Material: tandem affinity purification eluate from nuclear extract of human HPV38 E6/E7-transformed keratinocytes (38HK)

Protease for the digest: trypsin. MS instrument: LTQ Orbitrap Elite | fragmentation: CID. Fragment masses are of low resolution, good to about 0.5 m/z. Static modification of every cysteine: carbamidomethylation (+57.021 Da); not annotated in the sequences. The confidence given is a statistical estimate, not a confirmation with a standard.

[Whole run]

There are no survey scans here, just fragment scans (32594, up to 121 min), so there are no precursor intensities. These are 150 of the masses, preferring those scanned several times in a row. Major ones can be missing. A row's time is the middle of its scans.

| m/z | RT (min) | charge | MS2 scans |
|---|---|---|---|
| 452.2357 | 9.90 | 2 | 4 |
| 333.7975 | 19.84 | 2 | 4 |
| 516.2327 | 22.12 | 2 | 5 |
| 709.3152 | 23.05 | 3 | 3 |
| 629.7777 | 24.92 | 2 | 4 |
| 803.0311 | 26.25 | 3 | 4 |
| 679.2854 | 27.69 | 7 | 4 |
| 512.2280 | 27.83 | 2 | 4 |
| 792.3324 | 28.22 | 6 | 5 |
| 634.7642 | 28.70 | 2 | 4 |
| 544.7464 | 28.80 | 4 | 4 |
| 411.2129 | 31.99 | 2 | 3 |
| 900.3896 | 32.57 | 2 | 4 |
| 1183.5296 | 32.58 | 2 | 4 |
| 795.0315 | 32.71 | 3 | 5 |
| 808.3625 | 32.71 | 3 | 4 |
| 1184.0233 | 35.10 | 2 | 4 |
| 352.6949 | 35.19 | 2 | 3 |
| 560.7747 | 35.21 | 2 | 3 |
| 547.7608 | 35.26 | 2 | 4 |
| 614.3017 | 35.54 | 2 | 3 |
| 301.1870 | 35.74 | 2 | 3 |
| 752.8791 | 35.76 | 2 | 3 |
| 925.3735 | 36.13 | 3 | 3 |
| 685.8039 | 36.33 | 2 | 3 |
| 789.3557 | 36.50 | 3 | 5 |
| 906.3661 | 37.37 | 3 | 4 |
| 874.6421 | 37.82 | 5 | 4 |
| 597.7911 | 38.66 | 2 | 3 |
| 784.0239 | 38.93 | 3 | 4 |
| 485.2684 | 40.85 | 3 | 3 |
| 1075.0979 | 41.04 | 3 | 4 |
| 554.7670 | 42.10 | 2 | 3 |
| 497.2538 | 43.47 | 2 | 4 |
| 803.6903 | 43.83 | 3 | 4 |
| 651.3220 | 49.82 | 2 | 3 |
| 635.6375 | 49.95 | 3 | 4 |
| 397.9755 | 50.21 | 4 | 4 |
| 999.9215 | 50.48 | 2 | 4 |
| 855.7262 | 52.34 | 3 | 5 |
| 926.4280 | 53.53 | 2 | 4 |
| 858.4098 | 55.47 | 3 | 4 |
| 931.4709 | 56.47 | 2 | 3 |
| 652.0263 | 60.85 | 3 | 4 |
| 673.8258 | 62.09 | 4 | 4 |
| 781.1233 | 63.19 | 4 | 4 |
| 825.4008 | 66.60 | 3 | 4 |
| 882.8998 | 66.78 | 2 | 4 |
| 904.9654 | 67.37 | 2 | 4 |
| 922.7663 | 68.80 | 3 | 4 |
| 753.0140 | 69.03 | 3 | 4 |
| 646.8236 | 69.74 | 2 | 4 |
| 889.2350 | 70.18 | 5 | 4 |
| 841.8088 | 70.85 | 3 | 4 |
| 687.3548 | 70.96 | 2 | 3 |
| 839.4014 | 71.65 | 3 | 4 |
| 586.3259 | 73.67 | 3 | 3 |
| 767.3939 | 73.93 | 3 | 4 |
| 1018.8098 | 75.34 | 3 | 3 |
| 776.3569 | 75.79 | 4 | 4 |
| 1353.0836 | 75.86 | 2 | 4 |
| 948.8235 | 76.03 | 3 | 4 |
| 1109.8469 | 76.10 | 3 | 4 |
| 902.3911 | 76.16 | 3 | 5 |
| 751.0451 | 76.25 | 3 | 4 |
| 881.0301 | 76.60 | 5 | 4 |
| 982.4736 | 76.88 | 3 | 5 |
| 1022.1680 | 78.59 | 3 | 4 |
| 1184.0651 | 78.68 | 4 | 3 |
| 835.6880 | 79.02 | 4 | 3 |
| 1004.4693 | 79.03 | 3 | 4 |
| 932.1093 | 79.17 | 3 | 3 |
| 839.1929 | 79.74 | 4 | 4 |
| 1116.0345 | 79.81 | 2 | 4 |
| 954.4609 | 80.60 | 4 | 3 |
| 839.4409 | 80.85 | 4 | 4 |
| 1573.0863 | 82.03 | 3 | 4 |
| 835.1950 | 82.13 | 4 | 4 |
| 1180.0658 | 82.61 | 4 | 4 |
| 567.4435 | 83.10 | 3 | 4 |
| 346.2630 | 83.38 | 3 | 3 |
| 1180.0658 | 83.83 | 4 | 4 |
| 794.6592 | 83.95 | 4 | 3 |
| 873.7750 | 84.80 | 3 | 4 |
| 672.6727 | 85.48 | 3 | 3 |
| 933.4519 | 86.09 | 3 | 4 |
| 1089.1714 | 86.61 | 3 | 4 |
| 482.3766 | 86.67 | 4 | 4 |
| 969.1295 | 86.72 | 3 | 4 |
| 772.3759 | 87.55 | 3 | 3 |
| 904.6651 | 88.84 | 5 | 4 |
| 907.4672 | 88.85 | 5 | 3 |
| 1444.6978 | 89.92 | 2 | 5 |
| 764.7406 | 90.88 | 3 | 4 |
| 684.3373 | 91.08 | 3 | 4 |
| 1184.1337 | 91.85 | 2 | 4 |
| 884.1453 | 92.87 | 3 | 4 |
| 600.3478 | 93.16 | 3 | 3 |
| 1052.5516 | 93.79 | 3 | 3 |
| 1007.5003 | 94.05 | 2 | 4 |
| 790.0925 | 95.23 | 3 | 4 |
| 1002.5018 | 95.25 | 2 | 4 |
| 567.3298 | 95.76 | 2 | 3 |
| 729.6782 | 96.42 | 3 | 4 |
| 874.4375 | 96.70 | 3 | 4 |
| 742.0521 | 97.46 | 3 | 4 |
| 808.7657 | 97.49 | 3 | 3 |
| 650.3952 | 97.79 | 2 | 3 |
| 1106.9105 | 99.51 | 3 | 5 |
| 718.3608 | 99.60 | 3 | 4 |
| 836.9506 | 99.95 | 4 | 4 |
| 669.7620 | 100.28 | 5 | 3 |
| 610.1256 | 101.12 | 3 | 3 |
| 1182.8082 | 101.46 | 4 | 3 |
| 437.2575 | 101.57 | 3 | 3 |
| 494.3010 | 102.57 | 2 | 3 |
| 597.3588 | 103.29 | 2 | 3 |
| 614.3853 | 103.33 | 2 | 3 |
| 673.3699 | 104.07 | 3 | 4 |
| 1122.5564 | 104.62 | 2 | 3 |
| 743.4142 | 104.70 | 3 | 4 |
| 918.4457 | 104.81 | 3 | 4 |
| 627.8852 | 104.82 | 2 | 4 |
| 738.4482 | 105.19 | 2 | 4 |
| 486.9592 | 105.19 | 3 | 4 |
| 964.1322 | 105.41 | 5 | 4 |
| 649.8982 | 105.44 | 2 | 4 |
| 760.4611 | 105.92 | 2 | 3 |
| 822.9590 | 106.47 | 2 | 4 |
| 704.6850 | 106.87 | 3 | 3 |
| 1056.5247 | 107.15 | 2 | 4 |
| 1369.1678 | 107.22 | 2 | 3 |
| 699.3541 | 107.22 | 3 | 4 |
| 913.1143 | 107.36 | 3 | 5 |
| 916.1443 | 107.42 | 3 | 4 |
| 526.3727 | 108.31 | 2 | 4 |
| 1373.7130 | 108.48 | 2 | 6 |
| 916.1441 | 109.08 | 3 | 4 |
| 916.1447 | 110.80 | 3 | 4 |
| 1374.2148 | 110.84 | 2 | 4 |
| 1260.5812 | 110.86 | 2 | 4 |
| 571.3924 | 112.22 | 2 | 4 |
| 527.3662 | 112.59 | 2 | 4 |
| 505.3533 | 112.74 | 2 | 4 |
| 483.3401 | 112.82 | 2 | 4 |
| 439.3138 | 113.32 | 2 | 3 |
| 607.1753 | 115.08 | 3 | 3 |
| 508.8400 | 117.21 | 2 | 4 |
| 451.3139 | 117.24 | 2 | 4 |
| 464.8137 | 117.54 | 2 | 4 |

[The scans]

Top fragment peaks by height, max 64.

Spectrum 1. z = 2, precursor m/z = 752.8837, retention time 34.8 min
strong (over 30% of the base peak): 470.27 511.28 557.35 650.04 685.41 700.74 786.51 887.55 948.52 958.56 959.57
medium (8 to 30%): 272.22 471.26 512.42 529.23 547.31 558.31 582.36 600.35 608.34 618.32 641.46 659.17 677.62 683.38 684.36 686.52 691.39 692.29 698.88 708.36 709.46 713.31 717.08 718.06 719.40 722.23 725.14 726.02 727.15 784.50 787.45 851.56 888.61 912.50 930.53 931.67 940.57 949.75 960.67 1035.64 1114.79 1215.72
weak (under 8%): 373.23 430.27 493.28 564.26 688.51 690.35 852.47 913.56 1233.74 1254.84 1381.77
Suggested sequence: TSTTGVATTQSPTPR
Probability: 99%
Runners-up: -
Protein: LIM domain only protein 7 (LMO7, Q8WWI1)
Peak labels:
* 470.27 = y4
* 557.35 = y5
* 685.41 = y6
* 786.51 = y7
* 887.55 = y8
* 958.56 = y9
* 1215.72 = y12
* 608.34 = y12^2
* 659.17 = y13^2
* 547.31 = b6
* 618.32 = b7
* 719.40 = b8
* 948.52 = b10
* 1035.64 = b11
* 1233.74 = b13
* 940.57 = y9-H2O
* 650.04 = y13-H2O^2
* 430.27 = b5-H2O
* 600.35 = b7-H2O
* 930.53 = b10-H2O
* 691.39 = a8
* 272.22 = y2 or b3-H2O
* 529.23 = b6-H2O or y10^2
* 471.26 = y4 M+1
* 558.31 = y5 M+1
* 686.52 = y6 M+1
* 787.45 = y7 M+1
* 888.61 = y8 M+1
* 931.67 = b10-H2O M+1
* 959.57 = y9 M+1

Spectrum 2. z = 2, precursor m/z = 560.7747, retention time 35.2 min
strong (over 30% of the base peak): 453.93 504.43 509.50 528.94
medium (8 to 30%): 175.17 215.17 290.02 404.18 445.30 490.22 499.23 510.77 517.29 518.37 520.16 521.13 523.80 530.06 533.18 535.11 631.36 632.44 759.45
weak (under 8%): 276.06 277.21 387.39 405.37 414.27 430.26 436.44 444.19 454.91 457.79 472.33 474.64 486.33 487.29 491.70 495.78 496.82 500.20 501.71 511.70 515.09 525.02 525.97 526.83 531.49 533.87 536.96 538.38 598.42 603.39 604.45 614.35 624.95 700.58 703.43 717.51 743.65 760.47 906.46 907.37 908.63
Suggested sequence: ITM(ox)QNLNDR
Probability: 50%
Runners-up: LTM(ox)QNLNDR, probability 50%
Mass alone cannot separate the I and L versions.
Protein: Keratin, type I cytoskeletal 19 (KRT19, P08727) (or a close relative)
Peak labels under the best match:
* 175.17 = y1
* 404.18 = y3
* 517.29 = y4
* 631.36 = y5
* 759.45 = y6
* 906.46 = y7
* 453.93 = y7^2
* 504.43 = y8^2
* 215.17 = b2
* 490.22 = b4
* 717.51 = b6
* 499.23 = y4-H2O
* 614.35 = y5-NH3
* 472.33 = b4-H2O
* 405.37 = y3 M+1
* 760.47 = y6 M+1
* 907.37 = y7 M+1

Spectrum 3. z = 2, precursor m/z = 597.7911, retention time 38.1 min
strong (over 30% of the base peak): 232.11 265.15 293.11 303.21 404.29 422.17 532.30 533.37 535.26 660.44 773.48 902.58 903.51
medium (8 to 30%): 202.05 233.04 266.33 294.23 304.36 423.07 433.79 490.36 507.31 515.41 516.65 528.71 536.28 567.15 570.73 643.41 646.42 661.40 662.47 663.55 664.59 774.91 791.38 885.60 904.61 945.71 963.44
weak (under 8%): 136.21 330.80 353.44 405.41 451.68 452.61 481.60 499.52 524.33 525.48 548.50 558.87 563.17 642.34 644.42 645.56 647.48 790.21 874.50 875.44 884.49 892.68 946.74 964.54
Suggested sequence: YEELQQTAGR
Probability: 99%
Runners-up: -
Protein: Keratin, type II cytoskeletal 5 (KRT5, P13647) (or a close relative)
Peak labels:
* 232.11 = y2
* 303.21 = y3
* 404.29 = y4
* 532.30 = y5
* 660.44 = y6
* 330.80 = y6^2
* 773.48 = y7
* 902.58 = y8
* 451.68 = y8^2
* 293.11 = b2
* 422.17 = b3
* 535.26 = b4
* 791.38 = b6
* 963.44 = b8
* 642.34 = y6-H2O
* 643.41 = y6-NH3
* 884.49 = y8-H2O
* 874.50 = b7-H2O
* 265.15 = a2
* 507.31 = a4
* 405.41 = y4 M+1
* 423.07 = b3 M+1
* 533.37 = y5 M+1
* 536.28 = b4 M+1
* 644.42 = y6-NH3 M+1
* 661.40 = y6 M+1
* 903.51 = y8 M+1
* 964.54 = b8 M+1

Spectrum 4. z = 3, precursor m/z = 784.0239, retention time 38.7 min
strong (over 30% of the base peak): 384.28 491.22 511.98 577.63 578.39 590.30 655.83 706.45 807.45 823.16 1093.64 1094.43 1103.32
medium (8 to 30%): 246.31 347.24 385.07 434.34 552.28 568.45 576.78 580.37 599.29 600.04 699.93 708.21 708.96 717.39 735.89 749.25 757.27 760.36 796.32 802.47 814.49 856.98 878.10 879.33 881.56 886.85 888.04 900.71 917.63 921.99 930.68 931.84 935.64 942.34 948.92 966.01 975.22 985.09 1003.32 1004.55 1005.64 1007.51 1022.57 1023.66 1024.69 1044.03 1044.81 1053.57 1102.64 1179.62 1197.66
Suggested sequence: APNTPASGANGDGSMSQTQSGSTVK
Probability: 99%
Runners-up: -
Protein: Protease 1 (P15636, Achromobacter lyticus), a common contaminant
Peak labels:
* 246.31 = y2
* 347.24 = y3
* 434.34 = y4
* 491.22 = y5
* 578.39 = y6
* 706.45 = y7
* 807.45 = y8
* 1022.57 = y10
* 511.98 = y10^2
* 577.63 = y11^2
* 384.28 = b4
* 552.28 = b6
* 881.56 = b10
* 1053.57 = b12
* 1197.66 = b14
* 599.29 = b14^2
* 823.16 = b18^2
* 886.85 = b19^2
* 930.68 = b20^2
* 1102.64 = b24^2
* 590.30 = b14-H2O^2
* 655.83 = b15-H2O^2
* 878.10 = b19-H2O^2
* 1044.03 = b23-H2O^2
* 1093.64 = b24-H2O^2
* 935.64 = y9 or y20^2
* 1023.66 = y10 M+1

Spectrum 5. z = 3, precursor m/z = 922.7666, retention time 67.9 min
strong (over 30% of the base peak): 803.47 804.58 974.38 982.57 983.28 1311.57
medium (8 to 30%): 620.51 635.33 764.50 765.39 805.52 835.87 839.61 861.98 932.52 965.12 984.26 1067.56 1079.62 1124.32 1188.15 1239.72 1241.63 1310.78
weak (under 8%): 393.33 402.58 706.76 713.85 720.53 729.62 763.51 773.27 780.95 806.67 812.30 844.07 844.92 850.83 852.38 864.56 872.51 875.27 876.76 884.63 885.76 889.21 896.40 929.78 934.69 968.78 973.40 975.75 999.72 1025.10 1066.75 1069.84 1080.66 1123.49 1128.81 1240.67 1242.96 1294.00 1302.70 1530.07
Suggested sequence: AYHEQLSVAEITNACFEPANQM(ox)VK
Probability: 99%
Runners-up: -
Protein: Tubulin alpha-1B chain (TUBA1B, P68363) (or a close relative)
Peak labels:
* 393.33 = y3
* 635.33 = y5
* 803.47 = y7
* 932.52 = y8
* 1079.62 = y9
* 1239.72 = y10
* 620.51 = y10^2
* 763.51 = y13^2
* 884.63 = y15^2
* 1241.63 = b11
* 764.50 = b14^2
* 982.57 = b17^2
* 1066.75 = b19^2
* 1123.49 = b20^2
* 835.87 = b15-H2O^2 or b15-NH3^2
* 1310.78 = b23^2 or y11
* 804.58 = y7 M+1
* 1080.66 = y9 M+1
* 1240.67 = y10 M+1

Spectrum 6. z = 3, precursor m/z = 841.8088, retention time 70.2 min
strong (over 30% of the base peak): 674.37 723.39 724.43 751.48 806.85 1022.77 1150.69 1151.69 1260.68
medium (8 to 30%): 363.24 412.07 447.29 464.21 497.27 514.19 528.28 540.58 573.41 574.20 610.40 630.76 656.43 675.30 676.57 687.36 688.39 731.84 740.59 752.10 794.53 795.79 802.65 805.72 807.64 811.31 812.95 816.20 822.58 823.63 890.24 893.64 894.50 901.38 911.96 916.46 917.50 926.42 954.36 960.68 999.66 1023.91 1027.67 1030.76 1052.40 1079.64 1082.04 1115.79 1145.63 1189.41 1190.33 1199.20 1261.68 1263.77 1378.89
Suggested sequence: RLNIIIVAEGAIDTQNKPITSEK
Probability: 99%
Runners-up: -
Protein: ATP-dependent 6-phosphofructokinase, platelet type (PFKP, Q01813)
Peak labels:
* 363.24 = y3
* 464.21 = y4
* 674.37 = y6
* 916.46 = y8
* 1145.63 = y10
* 573.41 = y10^2
* 1260.68 = y11
* 630.76 = y11^2
* 687.36 = y12^2
* 751.48 = y14^2
* 816.20 = y15^2
* 497.27 = b4
* 610.40 = b5
* 822.58 = b7
* 412.07 = b7^2
* 893.64 = b8
* 1022.77 = b9
* 1079.64 = b10
* 540.58 = b10^2
* 1150.69 = b11
* 1263.77 = b12
* 1378.89 = b13
* 740.59 = b14^2
* 1030.76 = b19^2
* 1189.41 = b22^2
* 1115.79 = b21-H2O^2
* 794.53 = a7
* 447.29 = b8^2 or y4-NH3
* 675.30 = y6 M+1
* 823.63 = b7 M+1
* 1023.91 = b9 M+1
* 1151.69 = b11 M+1
* 1261.68 = y11 M+1

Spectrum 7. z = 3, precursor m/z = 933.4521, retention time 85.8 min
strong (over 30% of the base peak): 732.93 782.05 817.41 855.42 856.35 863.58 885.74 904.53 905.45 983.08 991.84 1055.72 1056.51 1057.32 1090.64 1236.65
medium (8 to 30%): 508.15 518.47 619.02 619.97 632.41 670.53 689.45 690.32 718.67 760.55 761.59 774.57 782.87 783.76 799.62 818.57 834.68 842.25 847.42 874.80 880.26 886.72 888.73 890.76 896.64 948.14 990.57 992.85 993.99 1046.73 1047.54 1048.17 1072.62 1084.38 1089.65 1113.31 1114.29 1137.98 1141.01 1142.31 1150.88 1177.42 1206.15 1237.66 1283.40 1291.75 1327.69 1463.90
Suggested sequence: SGPFGQIFRPDNFVFGQSGAGNNWAK
Probability: 99%
Runners-up: -
Protein: Tubulin beta chain (TUBB, P07437) (or a close relative)
Peak labels:
* 518.47 = y4
* 632.41 = y5
* 689.45 = y6
* 760.55 = y7
* 817.41 = y8
* 904.53 = y9
* 1089.65 = y11
* 1236.65 = y12
* 619.02 = y12^2
* 856.35 = y16^2
* 983.08 = y18^2
* 1113.31 = y20^2
* 1177.42 = y21^2
* 1327.69 = y24^2
* 885.74 = y24^3
* 990.57 = b9
* 1463.90 = b13
* 782.05 = b14^2
* 855.42 = b15^2
* 948.14 = b17^2
* 991.84 = b18^2
* 1055.72 = b20^2
* 1084.38 = b21^2
* 1141.01 = b22^2
* 1046.73 = b20-H2O^2
* 818.57 = y8 M+1
* 1237.66 = y12 M+1

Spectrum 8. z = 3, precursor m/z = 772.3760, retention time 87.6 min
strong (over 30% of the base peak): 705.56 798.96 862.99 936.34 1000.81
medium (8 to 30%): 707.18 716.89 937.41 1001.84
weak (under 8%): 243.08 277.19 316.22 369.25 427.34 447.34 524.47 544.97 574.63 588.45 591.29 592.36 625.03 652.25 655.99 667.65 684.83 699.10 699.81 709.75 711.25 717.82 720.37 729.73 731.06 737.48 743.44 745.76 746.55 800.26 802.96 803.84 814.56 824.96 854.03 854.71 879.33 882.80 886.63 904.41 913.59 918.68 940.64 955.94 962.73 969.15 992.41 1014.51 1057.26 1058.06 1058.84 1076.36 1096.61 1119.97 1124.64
Suggested sequence: SDLEM(ox)QYETLQEELMALKK
Probability: 90%
Runners-up: -
Protein: Keratin, type I cytoskeletal 9 (KRT9, P35527) (or a close relative)
Peak labels:
* 716.89 = y12^2
* 936.34 = y15^2
* 1000.81 = y16^2
* 1057.26 = y17^2
* 316.22 = b3
* 592.36 = b5
* 720.37 = b6

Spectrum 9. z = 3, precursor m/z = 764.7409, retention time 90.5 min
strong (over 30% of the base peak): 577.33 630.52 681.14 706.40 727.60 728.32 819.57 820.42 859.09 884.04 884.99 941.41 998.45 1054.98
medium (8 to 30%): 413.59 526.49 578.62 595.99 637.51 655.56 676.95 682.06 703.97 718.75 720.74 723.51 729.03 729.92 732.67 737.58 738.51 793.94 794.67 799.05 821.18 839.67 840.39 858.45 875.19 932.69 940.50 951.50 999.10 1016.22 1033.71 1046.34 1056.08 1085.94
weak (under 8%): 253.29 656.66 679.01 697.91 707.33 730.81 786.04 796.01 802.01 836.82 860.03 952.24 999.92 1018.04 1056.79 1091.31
Suggested sequence: LALDLEIATYRTLLEGEESR
Probability: 99%
Runners-up: -
Protein: Keratin, type II cytoskeletal 1 (KRT1, P04264) (or a close relative)
Peak labels:
* 577.33 = y5
* 706.40 = y6
* 819.57 = y7
* 932.69 = y8
* 1033.71 = y9
* 676.95 = y11^2
* 727.60 = y12^2
* 884.04 = y15^2
* 998.45 = y17^2
* 1054.98 = y18^2
* 526.49 = b5
* 655.56 = b6
* 839.67 = b8
* 630.52 = b11^2
* 681.14 = b12^2
* 737.58 = b13^2
* 1016.22 = b18^2
* 875.19 = y15-H2O^2
* 637.51 = b6-H2O
* 940.50 = y16^2 or b9
* 656.66 = b6 M+1
* 707.33 = y6 M+1
* 820.42 = y7 M+1

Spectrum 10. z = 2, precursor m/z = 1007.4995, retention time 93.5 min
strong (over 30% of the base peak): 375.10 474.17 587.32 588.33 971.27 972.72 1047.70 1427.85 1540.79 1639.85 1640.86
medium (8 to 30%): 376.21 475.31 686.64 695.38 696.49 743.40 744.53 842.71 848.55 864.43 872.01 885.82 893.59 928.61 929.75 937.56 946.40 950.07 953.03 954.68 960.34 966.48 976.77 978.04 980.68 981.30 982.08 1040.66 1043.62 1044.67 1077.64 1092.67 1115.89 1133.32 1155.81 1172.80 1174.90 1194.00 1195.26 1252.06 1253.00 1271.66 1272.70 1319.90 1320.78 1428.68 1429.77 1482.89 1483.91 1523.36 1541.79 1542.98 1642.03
Suggested sequence: DGVFLYFEDNAGVIVNNK
Probability: 99%
Runners-up: -
Protein: Large ribosomal subunit protein uL14 (RPL23, P62829)
Peak labels:
* 375.10 = y3
* 474.17 = y4
* 587.32 = y5
* 743.40 = y7
* 928.61 = y9
* 1043.62 = y10
* 1172.80 = y11
* 1482.89 = y13
* 872.01 = y15^2
* 950.07 = y17^2
* 695.38 = b6
* 971.27 = b8
* 1271.66 = b11
* 1427.85 = b13
* 1540.79 = b14
* 1639.85 = b15
* 376.21 = y3 M+1
* 475.31 = y4 M+1
* 588.33 = y5 M+1
* 744.53 = y7 M+1
* 1428.68 = b13 M+1
* 1483.91 = y13 M+1
* 1541.79 = b14 M+1
* 1640.86 = b15 M+1

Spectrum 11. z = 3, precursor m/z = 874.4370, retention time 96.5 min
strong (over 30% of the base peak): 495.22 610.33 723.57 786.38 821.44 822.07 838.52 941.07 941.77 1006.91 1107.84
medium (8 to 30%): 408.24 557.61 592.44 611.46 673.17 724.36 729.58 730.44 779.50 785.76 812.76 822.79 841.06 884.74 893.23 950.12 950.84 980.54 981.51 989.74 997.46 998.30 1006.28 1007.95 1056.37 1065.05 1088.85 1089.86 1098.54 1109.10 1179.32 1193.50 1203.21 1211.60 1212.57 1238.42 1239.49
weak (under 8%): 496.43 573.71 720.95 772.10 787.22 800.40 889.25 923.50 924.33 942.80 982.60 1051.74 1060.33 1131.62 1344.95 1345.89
Suggested sequence: AQDIEAGDGTTSVVIIAGSLLDSCTK
Probability: 90%
Runners-up: -
Protein: T-complex protein 1 subunit delta (CCT4, P50991)
Peak labels:
* 408.24 = y3
* 495.22 = y4
* 610.33 = y5
* 723.57 = y6
* 923.50 = y8
* 980.54 = y9
* 1051.74 = y10
* 1211.60 = y24^2
* 800.40 = b8
* 673.17 = b14^2
* 786.38 = b16^2
* 821.44 = b17^2
* 950.12 = b20^2
* 1006.91 = b21^2
* 1107.84 = b23^2
* 1238.42 = b25^2
* 841.06 = b18-H2O^2
* 884.74 = b19-H2O^2
* 941.07 = b20-H2O^2
* 729.58 = b15^2 or y14-H2O^2
* 997.46 = y20^2 or b21-H2O^2
* 611.46 = y5 M+1
* 981.51 = y9 M+1

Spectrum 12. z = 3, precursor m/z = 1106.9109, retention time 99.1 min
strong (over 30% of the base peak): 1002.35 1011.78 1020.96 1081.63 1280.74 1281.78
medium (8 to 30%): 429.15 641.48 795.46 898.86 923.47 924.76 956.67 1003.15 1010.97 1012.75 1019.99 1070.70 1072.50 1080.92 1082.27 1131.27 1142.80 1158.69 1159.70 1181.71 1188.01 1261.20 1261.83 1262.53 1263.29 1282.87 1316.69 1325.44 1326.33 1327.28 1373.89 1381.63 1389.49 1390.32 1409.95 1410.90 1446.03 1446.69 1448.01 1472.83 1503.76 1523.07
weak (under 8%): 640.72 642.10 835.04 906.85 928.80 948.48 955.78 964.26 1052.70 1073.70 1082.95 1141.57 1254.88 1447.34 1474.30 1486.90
Suggested sequence: WELLQQM(ox)NVGTRPINLEPIFQGYIDSLK
Probability: 99%
Runners-up: -
Protein: Keratin, type II cytoskeletal 2 epidermal (KRT2, P35908) (or a close relative)
Peak labels:
* 795.46 = y7
* 923.47 = y8
* 1070.70 = y9
* 1280.74 = y11
* 1409.95 = y12
* 1523.07 = y13
* 1002.35 = y17^2
* 1188.01 = y21^2
* 1261.20 = y22^2
* 1325.44 = y23^2
* 1389.49 = y24^2
* 1446.03 = y25^2
* 964.26 = y25^3
* 429.15 = b3
* 1158.69 = b9
* 1316.69 = b11
* 1472.83 = b12
* 898.86 = b15^2
* 955.78 = b16^2
* 1019.99 = b17^2
* 1486.90 = b25^2
* 1141.57 = b9-NH3
* 1159.70 = b9 M+1
* 1281.78 = y11 M+1
* 1410.90 = y12 M+1

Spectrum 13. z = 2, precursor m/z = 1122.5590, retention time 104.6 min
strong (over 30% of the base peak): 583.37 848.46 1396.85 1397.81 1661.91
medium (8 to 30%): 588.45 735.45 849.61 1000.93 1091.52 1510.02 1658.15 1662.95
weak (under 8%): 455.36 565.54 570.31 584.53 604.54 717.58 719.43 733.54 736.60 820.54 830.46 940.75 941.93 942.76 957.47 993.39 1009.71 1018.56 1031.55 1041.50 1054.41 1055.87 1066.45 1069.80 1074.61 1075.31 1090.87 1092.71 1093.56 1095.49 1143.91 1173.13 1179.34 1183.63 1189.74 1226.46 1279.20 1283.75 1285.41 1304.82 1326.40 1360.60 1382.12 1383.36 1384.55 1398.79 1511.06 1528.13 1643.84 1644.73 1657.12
Suggested sequence: EDPFVFIPEDDPLFPPIEK
Probability: 90%
Runners-up: -
Protein: RNA cytosine C(5)-methyltransferase NSUN2 (NSUN2, Q08J23)
Peak labels:
* 583.37 = y5
* 940.75 = y8
* 1055.87 = y9
* 1396.85 = y12
* 1510.02 = y13
* 1657.12 = y14
* 1000.93 = y17^2
* 588.45 = b5
* 735.45 = b6
* 848.46 = b7
* 1074.61 = b9
* 1189.74 = b10
* 1304.82 = b11
* 1661.91 = b14
* 565.54 = y5-H2O
* 570.31 = b5-H2O
* 717.58 = b6-H2O
* 830.46 = b7-H2O
* 1643.84 = b14-H2O
* 820.54 = a7
* 584.53 = y5 M+1
* 736.60 = b6 M+1
* 849.61 = b7 M+1
* 941.93 = y8 M+1
* 1397.81 = y12 M+1
* 1511.06 = y13 M+1
* 1644.73 = b14-H2O M+1
* 1658.15 = y14 M+1
* 1662.95 = b14 M+1

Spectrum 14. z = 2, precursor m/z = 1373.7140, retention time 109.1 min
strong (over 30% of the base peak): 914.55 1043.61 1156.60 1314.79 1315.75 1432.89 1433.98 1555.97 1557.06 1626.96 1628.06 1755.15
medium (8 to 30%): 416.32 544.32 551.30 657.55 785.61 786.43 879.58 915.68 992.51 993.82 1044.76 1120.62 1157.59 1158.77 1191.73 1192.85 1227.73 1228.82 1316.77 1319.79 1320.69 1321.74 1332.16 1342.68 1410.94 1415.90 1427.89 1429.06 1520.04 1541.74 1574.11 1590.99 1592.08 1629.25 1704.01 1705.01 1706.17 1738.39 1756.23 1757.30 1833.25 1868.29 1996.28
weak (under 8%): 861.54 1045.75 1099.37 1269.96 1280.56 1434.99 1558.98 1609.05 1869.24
Suggested sequence: YCVQLSQIQAQISALEEQLQQIR
Probability: 99%
Runners-up: -
Protein: Keratin, type I cytoskeletal 10 (KRT10, P13645) (or a close relative)
Peak labels:
* 416.32 = y3
* 544.32 = y4
* 657.55 = y5
* 785.61 = y6
* 914.55 = y7
* 1043.61 = y8
* 1156.60 = y9
* 1227.73 = y10
* 1314.79 = y11
* 1427.89 = y12
* 1555.97 = y13
* 1626.96 = y14
* 1755.15 = y15
* 1868.29 = y16
* 1996.28 = y17
* 551.30 = b4
* 879.58 = b7
* 992.51 = b8
* 1120.62 = b9
* 1191.73 = b10
* 1319.79 = b11
* 1432.89 = b12
* 1520.04 = b13
* 1590.99 = b14
* 1704.01 = b15
* 1833.25 = b16
* 1410.94 = y12-NH3
* 1609.05 = y14-H2O
* 861.54 = b7-H2O
* 1415.90 = b12-NH3
* 915.68 = y7 M+1
* 1044.76 = y8 M+1
* 1157.59 = y9 M+1
* 1192.85 = b10 M+1
* 1228.82 = y10 M+1
* 1315.75 = y11 M+1
* 1320.69 = b11 M+1
* 1429.06 = y12 M+1
* 1433.98 = b12 M+1
* 1557.06 = y13 M+1
* 1592.08 = b14 M+1
* 1628.06 = y14 M+1
* 1705.01 = b15 M+1
* 1756.23 = y15 M+1
* 1869.24 = y16 M+1

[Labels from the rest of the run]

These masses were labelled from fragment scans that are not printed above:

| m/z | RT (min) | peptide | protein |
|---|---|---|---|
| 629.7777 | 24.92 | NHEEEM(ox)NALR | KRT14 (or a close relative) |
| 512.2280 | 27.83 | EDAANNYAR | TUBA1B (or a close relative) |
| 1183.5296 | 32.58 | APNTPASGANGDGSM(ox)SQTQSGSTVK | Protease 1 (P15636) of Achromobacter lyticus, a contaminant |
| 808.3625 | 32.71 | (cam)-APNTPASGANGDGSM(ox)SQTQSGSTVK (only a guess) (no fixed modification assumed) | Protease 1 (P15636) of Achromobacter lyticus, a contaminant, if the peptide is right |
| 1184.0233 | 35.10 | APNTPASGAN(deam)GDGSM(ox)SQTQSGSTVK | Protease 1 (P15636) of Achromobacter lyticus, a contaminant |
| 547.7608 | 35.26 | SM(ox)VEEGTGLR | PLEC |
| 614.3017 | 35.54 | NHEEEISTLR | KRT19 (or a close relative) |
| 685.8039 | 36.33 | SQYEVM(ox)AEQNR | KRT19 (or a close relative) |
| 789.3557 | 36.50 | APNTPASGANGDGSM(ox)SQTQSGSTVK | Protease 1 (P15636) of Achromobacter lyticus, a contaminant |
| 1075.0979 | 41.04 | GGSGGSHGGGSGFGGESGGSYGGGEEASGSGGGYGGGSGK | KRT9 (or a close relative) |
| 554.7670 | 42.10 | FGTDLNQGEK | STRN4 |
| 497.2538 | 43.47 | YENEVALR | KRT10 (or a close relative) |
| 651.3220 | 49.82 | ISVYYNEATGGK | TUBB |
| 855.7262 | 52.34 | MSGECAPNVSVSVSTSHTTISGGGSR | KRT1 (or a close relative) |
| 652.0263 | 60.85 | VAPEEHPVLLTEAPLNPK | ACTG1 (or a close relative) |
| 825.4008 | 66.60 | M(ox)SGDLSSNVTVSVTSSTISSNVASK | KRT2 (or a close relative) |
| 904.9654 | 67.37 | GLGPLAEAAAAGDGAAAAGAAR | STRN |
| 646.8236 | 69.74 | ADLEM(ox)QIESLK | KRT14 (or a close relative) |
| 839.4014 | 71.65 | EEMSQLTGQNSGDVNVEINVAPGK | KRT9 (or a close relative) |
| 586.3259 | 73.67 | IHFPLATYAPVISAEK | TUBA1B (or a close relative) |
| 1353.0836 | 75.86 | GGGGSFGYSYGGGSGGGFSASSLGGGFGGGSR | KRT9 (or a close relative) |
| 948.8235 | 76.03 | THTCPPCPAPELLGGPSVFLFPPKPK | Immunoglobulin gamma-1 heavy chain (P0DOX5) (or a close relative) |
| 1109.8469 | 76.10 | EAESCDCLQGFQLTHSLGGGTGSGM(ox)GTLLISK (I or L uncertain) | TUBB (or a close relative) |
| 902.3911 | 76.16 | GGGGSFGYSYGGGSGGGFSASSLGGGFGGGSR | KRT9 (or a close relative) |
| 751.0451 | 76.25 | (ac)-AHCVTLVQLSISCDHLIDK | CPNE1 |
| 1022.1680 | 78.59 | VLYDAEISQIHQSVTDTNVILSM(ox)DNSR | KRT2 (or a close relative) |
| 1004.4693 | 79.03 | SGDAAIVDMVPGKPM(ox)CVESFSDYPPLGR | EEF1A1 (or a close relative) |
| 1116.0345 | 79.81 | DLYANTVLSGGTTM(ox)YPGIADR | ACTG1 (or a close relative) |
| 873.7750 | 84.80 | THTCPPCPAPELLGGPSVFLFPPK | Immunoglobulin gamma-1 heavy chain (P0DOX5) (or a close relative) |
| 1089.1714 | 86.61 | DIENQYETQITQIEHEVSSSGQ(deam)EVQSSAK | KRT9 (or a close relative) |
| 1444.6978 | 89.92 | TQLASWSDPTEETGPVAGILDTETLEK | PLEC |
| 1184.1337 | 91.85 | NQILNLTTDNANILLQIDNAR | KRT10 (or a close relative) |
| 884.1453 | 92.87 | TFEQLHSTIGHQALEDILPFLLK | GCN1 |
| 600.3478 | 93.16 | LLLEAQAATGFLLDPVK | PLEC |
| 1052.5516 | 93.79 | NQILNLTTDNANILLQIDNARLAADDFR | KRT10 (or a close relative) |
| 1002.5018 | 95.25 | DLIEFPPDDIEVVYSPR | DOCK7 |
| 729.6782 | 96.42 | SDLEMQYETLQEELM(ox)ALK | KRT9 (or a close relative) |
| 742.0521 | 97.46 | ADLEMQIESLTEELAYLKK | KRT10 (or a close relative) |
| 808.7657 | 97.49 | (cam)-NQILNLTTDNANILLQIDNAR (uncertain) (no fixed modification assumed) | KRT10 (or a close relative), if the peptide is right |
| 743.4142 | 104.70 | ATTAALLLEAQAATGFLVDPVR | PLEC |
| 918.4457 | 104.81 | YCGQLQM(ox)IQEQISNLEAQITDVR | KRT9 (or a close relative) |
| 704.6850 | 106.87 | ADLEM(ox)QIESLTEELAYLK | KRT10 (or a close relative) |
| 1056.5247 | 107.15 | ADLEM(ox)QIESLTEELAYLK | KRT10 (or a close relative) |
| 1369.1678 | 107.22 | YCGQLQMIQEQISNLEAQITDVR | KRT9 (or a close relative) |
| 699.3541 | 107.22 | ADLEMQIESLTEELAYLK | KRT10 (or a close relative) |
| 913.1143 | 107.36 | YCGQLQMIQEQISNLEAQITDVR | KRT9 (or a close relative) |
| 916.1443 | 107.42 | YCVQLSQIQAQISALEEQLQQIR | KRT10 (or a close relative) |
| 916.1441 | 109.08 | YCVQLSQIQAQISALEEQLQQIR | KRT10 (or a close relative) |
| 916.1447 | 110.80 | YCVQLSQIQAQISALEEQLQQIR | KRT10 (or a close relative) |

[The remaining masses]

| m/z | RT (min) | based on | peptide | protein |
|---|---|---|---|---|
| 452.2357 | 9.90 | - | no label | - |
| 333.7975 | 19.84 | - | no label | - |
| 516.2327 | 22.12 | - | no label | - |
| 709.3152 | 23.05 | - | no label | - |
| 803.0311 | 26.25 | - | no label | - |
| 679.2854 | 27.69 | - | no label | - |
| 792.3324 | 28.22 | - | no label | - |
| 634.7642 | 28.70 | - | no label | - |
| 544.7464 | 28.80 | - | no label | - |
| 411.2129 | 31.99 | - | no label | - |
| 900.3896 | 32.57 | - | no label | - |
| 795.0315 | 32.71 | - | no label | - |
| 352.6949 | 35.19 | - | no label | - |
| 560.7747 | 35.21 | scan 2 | ITM(ox)QNLNDR (I or L uncertain) | KRT19 (or a close relative) |
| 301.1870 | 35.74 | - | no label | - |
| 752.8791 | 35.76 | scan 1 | TSTTGVATTQSPTPR | LMO7 |
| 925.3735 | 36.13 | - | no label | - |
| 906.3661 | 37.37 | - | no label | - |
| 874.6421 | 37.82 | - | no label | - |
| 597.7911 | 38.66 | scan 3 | YEELQQTAGR | KRT5 (or a close relative) |
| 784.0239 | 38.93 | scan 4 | APNTPASGANGDGSMSQTQSGSTVK | Protease 1 (P15636) of Achromobacter lyticus, a contaminant |
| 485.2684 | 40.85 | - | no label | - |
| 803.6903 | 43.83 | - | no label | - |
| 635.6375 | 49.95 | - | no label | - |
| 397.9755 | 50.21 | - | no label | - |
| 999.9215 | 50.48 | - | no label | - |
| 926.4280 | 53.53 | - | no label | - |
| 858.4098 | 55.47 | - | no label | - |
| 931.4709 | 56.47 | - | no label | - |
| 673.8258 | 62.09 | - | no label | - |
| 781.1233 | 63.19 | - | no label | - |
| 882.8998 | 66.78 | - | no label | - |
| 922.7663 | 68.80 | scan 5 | AYHEQLSVAEITNACFEPANQM(ox)VK | TUBA1B (or a close relative) |
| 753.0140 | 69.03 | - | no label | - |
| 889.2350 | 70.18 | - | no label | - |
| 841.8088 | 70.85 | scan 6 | RLNIIIVAEGAIDTQNKPITSEK | PFKP |
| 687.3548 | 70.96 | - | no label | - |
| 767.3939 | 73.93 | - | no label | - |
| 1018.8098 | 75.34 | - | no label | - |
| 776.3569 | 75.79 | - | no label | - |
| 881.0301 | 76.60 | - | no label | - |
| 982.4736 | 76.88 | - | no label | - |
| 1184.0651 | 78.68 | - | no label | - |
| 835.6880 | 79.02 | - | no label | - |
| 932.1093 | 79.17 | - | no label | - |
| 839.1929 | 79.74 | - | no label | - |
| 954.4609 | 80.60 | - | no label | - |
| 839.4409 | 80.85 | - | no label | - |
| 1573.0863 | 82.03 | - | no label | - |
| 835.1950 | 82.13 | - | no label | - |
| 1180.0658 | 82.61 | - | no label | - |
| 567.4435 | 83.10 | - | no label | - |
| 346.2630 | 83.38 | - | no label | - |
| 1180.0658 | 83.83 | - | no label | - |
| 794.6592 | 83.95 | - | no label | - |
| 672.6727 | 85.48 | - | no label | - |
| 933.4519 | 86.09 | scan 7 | SGPFGQIFRPDNFVFGQSGAGNNWAK | TUBB (or a close relative) |
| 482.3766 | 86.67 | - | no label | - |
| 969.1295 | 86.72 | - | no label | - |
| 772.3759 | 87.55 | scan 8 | SDLEM(ox)QYETLQEELMALKK | KRT9 (or a close relative) |
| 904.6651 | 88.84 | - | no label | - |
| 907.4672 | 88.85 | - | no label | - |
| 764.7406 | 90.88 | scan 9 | LALDLEIATYRTLLEGEESR | KRT1 (or a close relative) |
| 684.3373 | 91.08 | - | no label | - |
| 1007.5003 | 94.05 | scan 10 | DGVFLYFEDNAGVIVNNK | RPL23 |
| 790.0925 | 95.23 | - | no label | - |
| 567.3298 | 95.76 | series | probably a PEG-type polymer or detergent, one of a series 44.026 Da apart in neutral mass | - |
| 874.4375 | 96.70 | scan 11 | AQDIEAGDGTTSVVIIAGSLLDSCTK | CCT4 |
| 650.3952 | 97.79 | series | probably a PEG-type polymer or detergent, one of a series 44.026 Da apart in neutral mass | - |
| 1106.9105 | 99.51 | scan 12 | WELLQQM(ox)NVGTRPINLEPIFQGYIDSLK | KRT2 (or a close relative) |
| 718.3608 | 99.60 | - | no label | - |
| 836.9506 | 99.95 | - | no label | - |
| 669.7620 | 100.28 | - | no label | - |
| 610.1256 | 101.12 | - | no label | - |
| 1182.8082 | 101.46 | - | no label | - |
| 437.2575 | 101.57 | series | probably a PEG-type polymer or detergent, one of a series 44.026 Da apart in neutral mass | - |
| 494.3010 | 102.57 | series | probably a PEG-type polymer or detergent, one of a series 44.026 Da apart in neutral mass | - |
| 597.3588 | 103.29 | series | probably a PEG-type polymer or detergent, one of a series 44.026 Da apart in neutral mass | - |
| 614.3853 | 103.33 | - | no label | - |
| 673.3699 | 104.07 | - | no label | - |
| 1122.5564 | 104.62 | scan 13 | EDPFVFIPEDDPLFPPIEK | NSUN2 |
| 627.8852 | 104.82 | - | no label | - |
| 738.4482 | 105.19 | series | probably a PEG-type polymer or detergent, one of a series 44.026 Da apart in neutral mass | - |
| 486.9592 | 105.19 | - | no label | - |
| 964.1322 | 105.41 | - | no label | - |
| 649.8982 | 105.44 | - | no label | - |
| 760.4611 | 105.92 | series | probably a PEG-type polymer or detergent, one of a series 44.026 Da apart in neutral mass | - |
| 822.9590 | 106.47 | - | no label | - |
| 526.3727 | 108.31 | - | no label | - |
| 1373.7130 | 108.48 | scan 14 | YCVQLSQIQAQISALEEQLQQIR | KRT10 (or a close relative) |
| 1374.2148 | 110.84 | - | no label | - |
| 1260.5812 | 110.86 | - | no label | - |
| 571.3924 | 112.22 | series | probably a PEG-type polymer or detergent, one of a series 44.026 Da apart in neutral mass | - |
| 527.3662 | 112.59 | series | probably a PEG-type polymer or detergent, one of a series 44.026 Da apart in neutral mass | - |
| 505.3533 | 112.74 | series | probably a PEG-type polymer or detergent, one of a series 44.026 Da apart in neutral mass | - |
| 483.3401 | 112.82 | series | probably a PEG-type polymer or detergent, one of a series 44.026 Da apart in neutral mass | - |
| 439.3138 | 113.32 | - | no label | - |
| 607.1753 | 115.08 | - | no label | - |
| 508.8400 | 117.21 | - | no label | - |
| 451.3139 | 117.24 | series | probably a PEG-type polymer or detergent, one of a series 44.026 Da apart in neutral mass | - |
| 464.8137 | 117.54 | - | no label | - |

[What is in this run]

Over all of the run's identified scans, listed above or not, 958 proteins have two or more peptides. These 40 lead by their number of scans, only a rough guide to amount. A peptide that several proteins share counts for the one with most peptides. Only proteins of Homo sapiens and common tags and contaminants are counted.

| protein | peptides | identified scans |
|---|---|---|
| Plectin (PLEC, Q15149) | 302 | 595 |
| Keratin, type II cytoskeletal 1 (KRT1, P04264) | 86 | 407 |
| Keratin, type I cytoskeletal 9 (KRT9, P35527) | 69 | 321 |
| Keratin, type I cytoskeletal 10 (KRT10, P13645) | 54 | 288 |
| Cytoplasmic dynein 1 heavy chain 1 (DYNC1H1, Q14204) | 174 | 225 |
| Keratin, type II cytoskeletal 2 epidermal (KRT2, P35908) | 68 | 220 |
| Tubulin beta chain (TUBB, P07437) | 40 | 199 |
| Myosin-9 (MYH9, P35579) | 100 | 171 |
| Desmoplakin (DSP, P15924) | 115 | 156 |
| Protease 1 (P15636, Achromobacter lyticus), a common contaminant | 31 | 135 |
| Tubulin alpha-1B chain (TUBA1B, P68363) (or a close relative) | 41 | 128 |
| Epiplakin (EPPK1, P58107) | 91 | 123 |
| Keratin, type I cytoskeletal 19 (KRT19, P08727) | 43 | 120 |
| Unconventional myosin-XVIIIa (MYO18A, Q92614) | 87 | 118 |
| Keratin, type II cytoskeletal 6A (KRT6A, P02538) | 40 | 118 |
| Kinesin-1 heavy chain (KIF5B, P33176) | 61 | 116 |
| Stalled ribosome sensor GCN1 (GCN1, Q92616) | 85 | 107 |
| Dedicator of cytokinesis protein 7 (DOCK7, Q96N67) | 75 | 104 |
| ATP-dependent 6-phosphofructokinase, platelet type (PFKP, Q01813) | 38 | 98 |
| Keratin, type II cytoskeletal 5 (KRT5, P13647) | 33 | 96 |
| DNA-dependent protein kinase catalytic subunit (PRKDC, P78527) | 84 | 92 |
| Keratin, type I cytoskeletal 14 (KRT14, P02533) | 30 | 91 |
| Ras GTPase-activating-like protein IQGAP1 (IQGAP1, P46940) | 62 | 79 |
| E3 ubiquitin-protein ligase UBR5 (UBR5, O95071) | 63 | 76 |
| Actin, cytoplasmic 2 (ACTG1, P63261) | 22 | 73 |
| Elongation factor 1-alpha 1 (EEF1A1, P68104) (or a close relative) | 27 | 71 |
| Coatomer subunit alpha (COPA, P53621) | 52 | 68 |
| Heat shock cognate 71 kDa protein (HSPA8, P11142) | 29 | 67 |
| Myosin-10 (MYH10, P35580) | 51 | 65 |
| Kinesin light chain 2 (KLC2, Q9H0B6) | 40 | 65 |
| Golgin subfamily A member 3 (GOLGA3, Q08378) | 55 | 63 |
| RNA cytosine C(5)-methyltransferase NSUN2 (NSUN2, Q08J23) | 40 | 62 |
| Protein FAM83H (FAM83H, Q6ZRV2) | 44 | 61 |
| ATP-binding cassette sub-family E member 1 (ABCE1, P61221) | 38 | 61 |
| T-complex protein 1 subunit alpha (TCP1, P17987) | 31 | 60 |
| Spectrin alpha chain, non-erythrocytic 1 (SPTAN1, Q13813) | 53 | 59 |
| T-complex protein 1 subunit gamma (CCT3, P49368) | 37 | 59 |
| LIM domain and actin-binding protein 1 (LIMA1, Q9UHB6) | 33 | 59 |
| Protein enabled homolog (ENAH, Q8N8S7) | 26 | 58 |
| Protein diaphanous homolog 1 (DIAPH1, O60610) | 42 | 57 |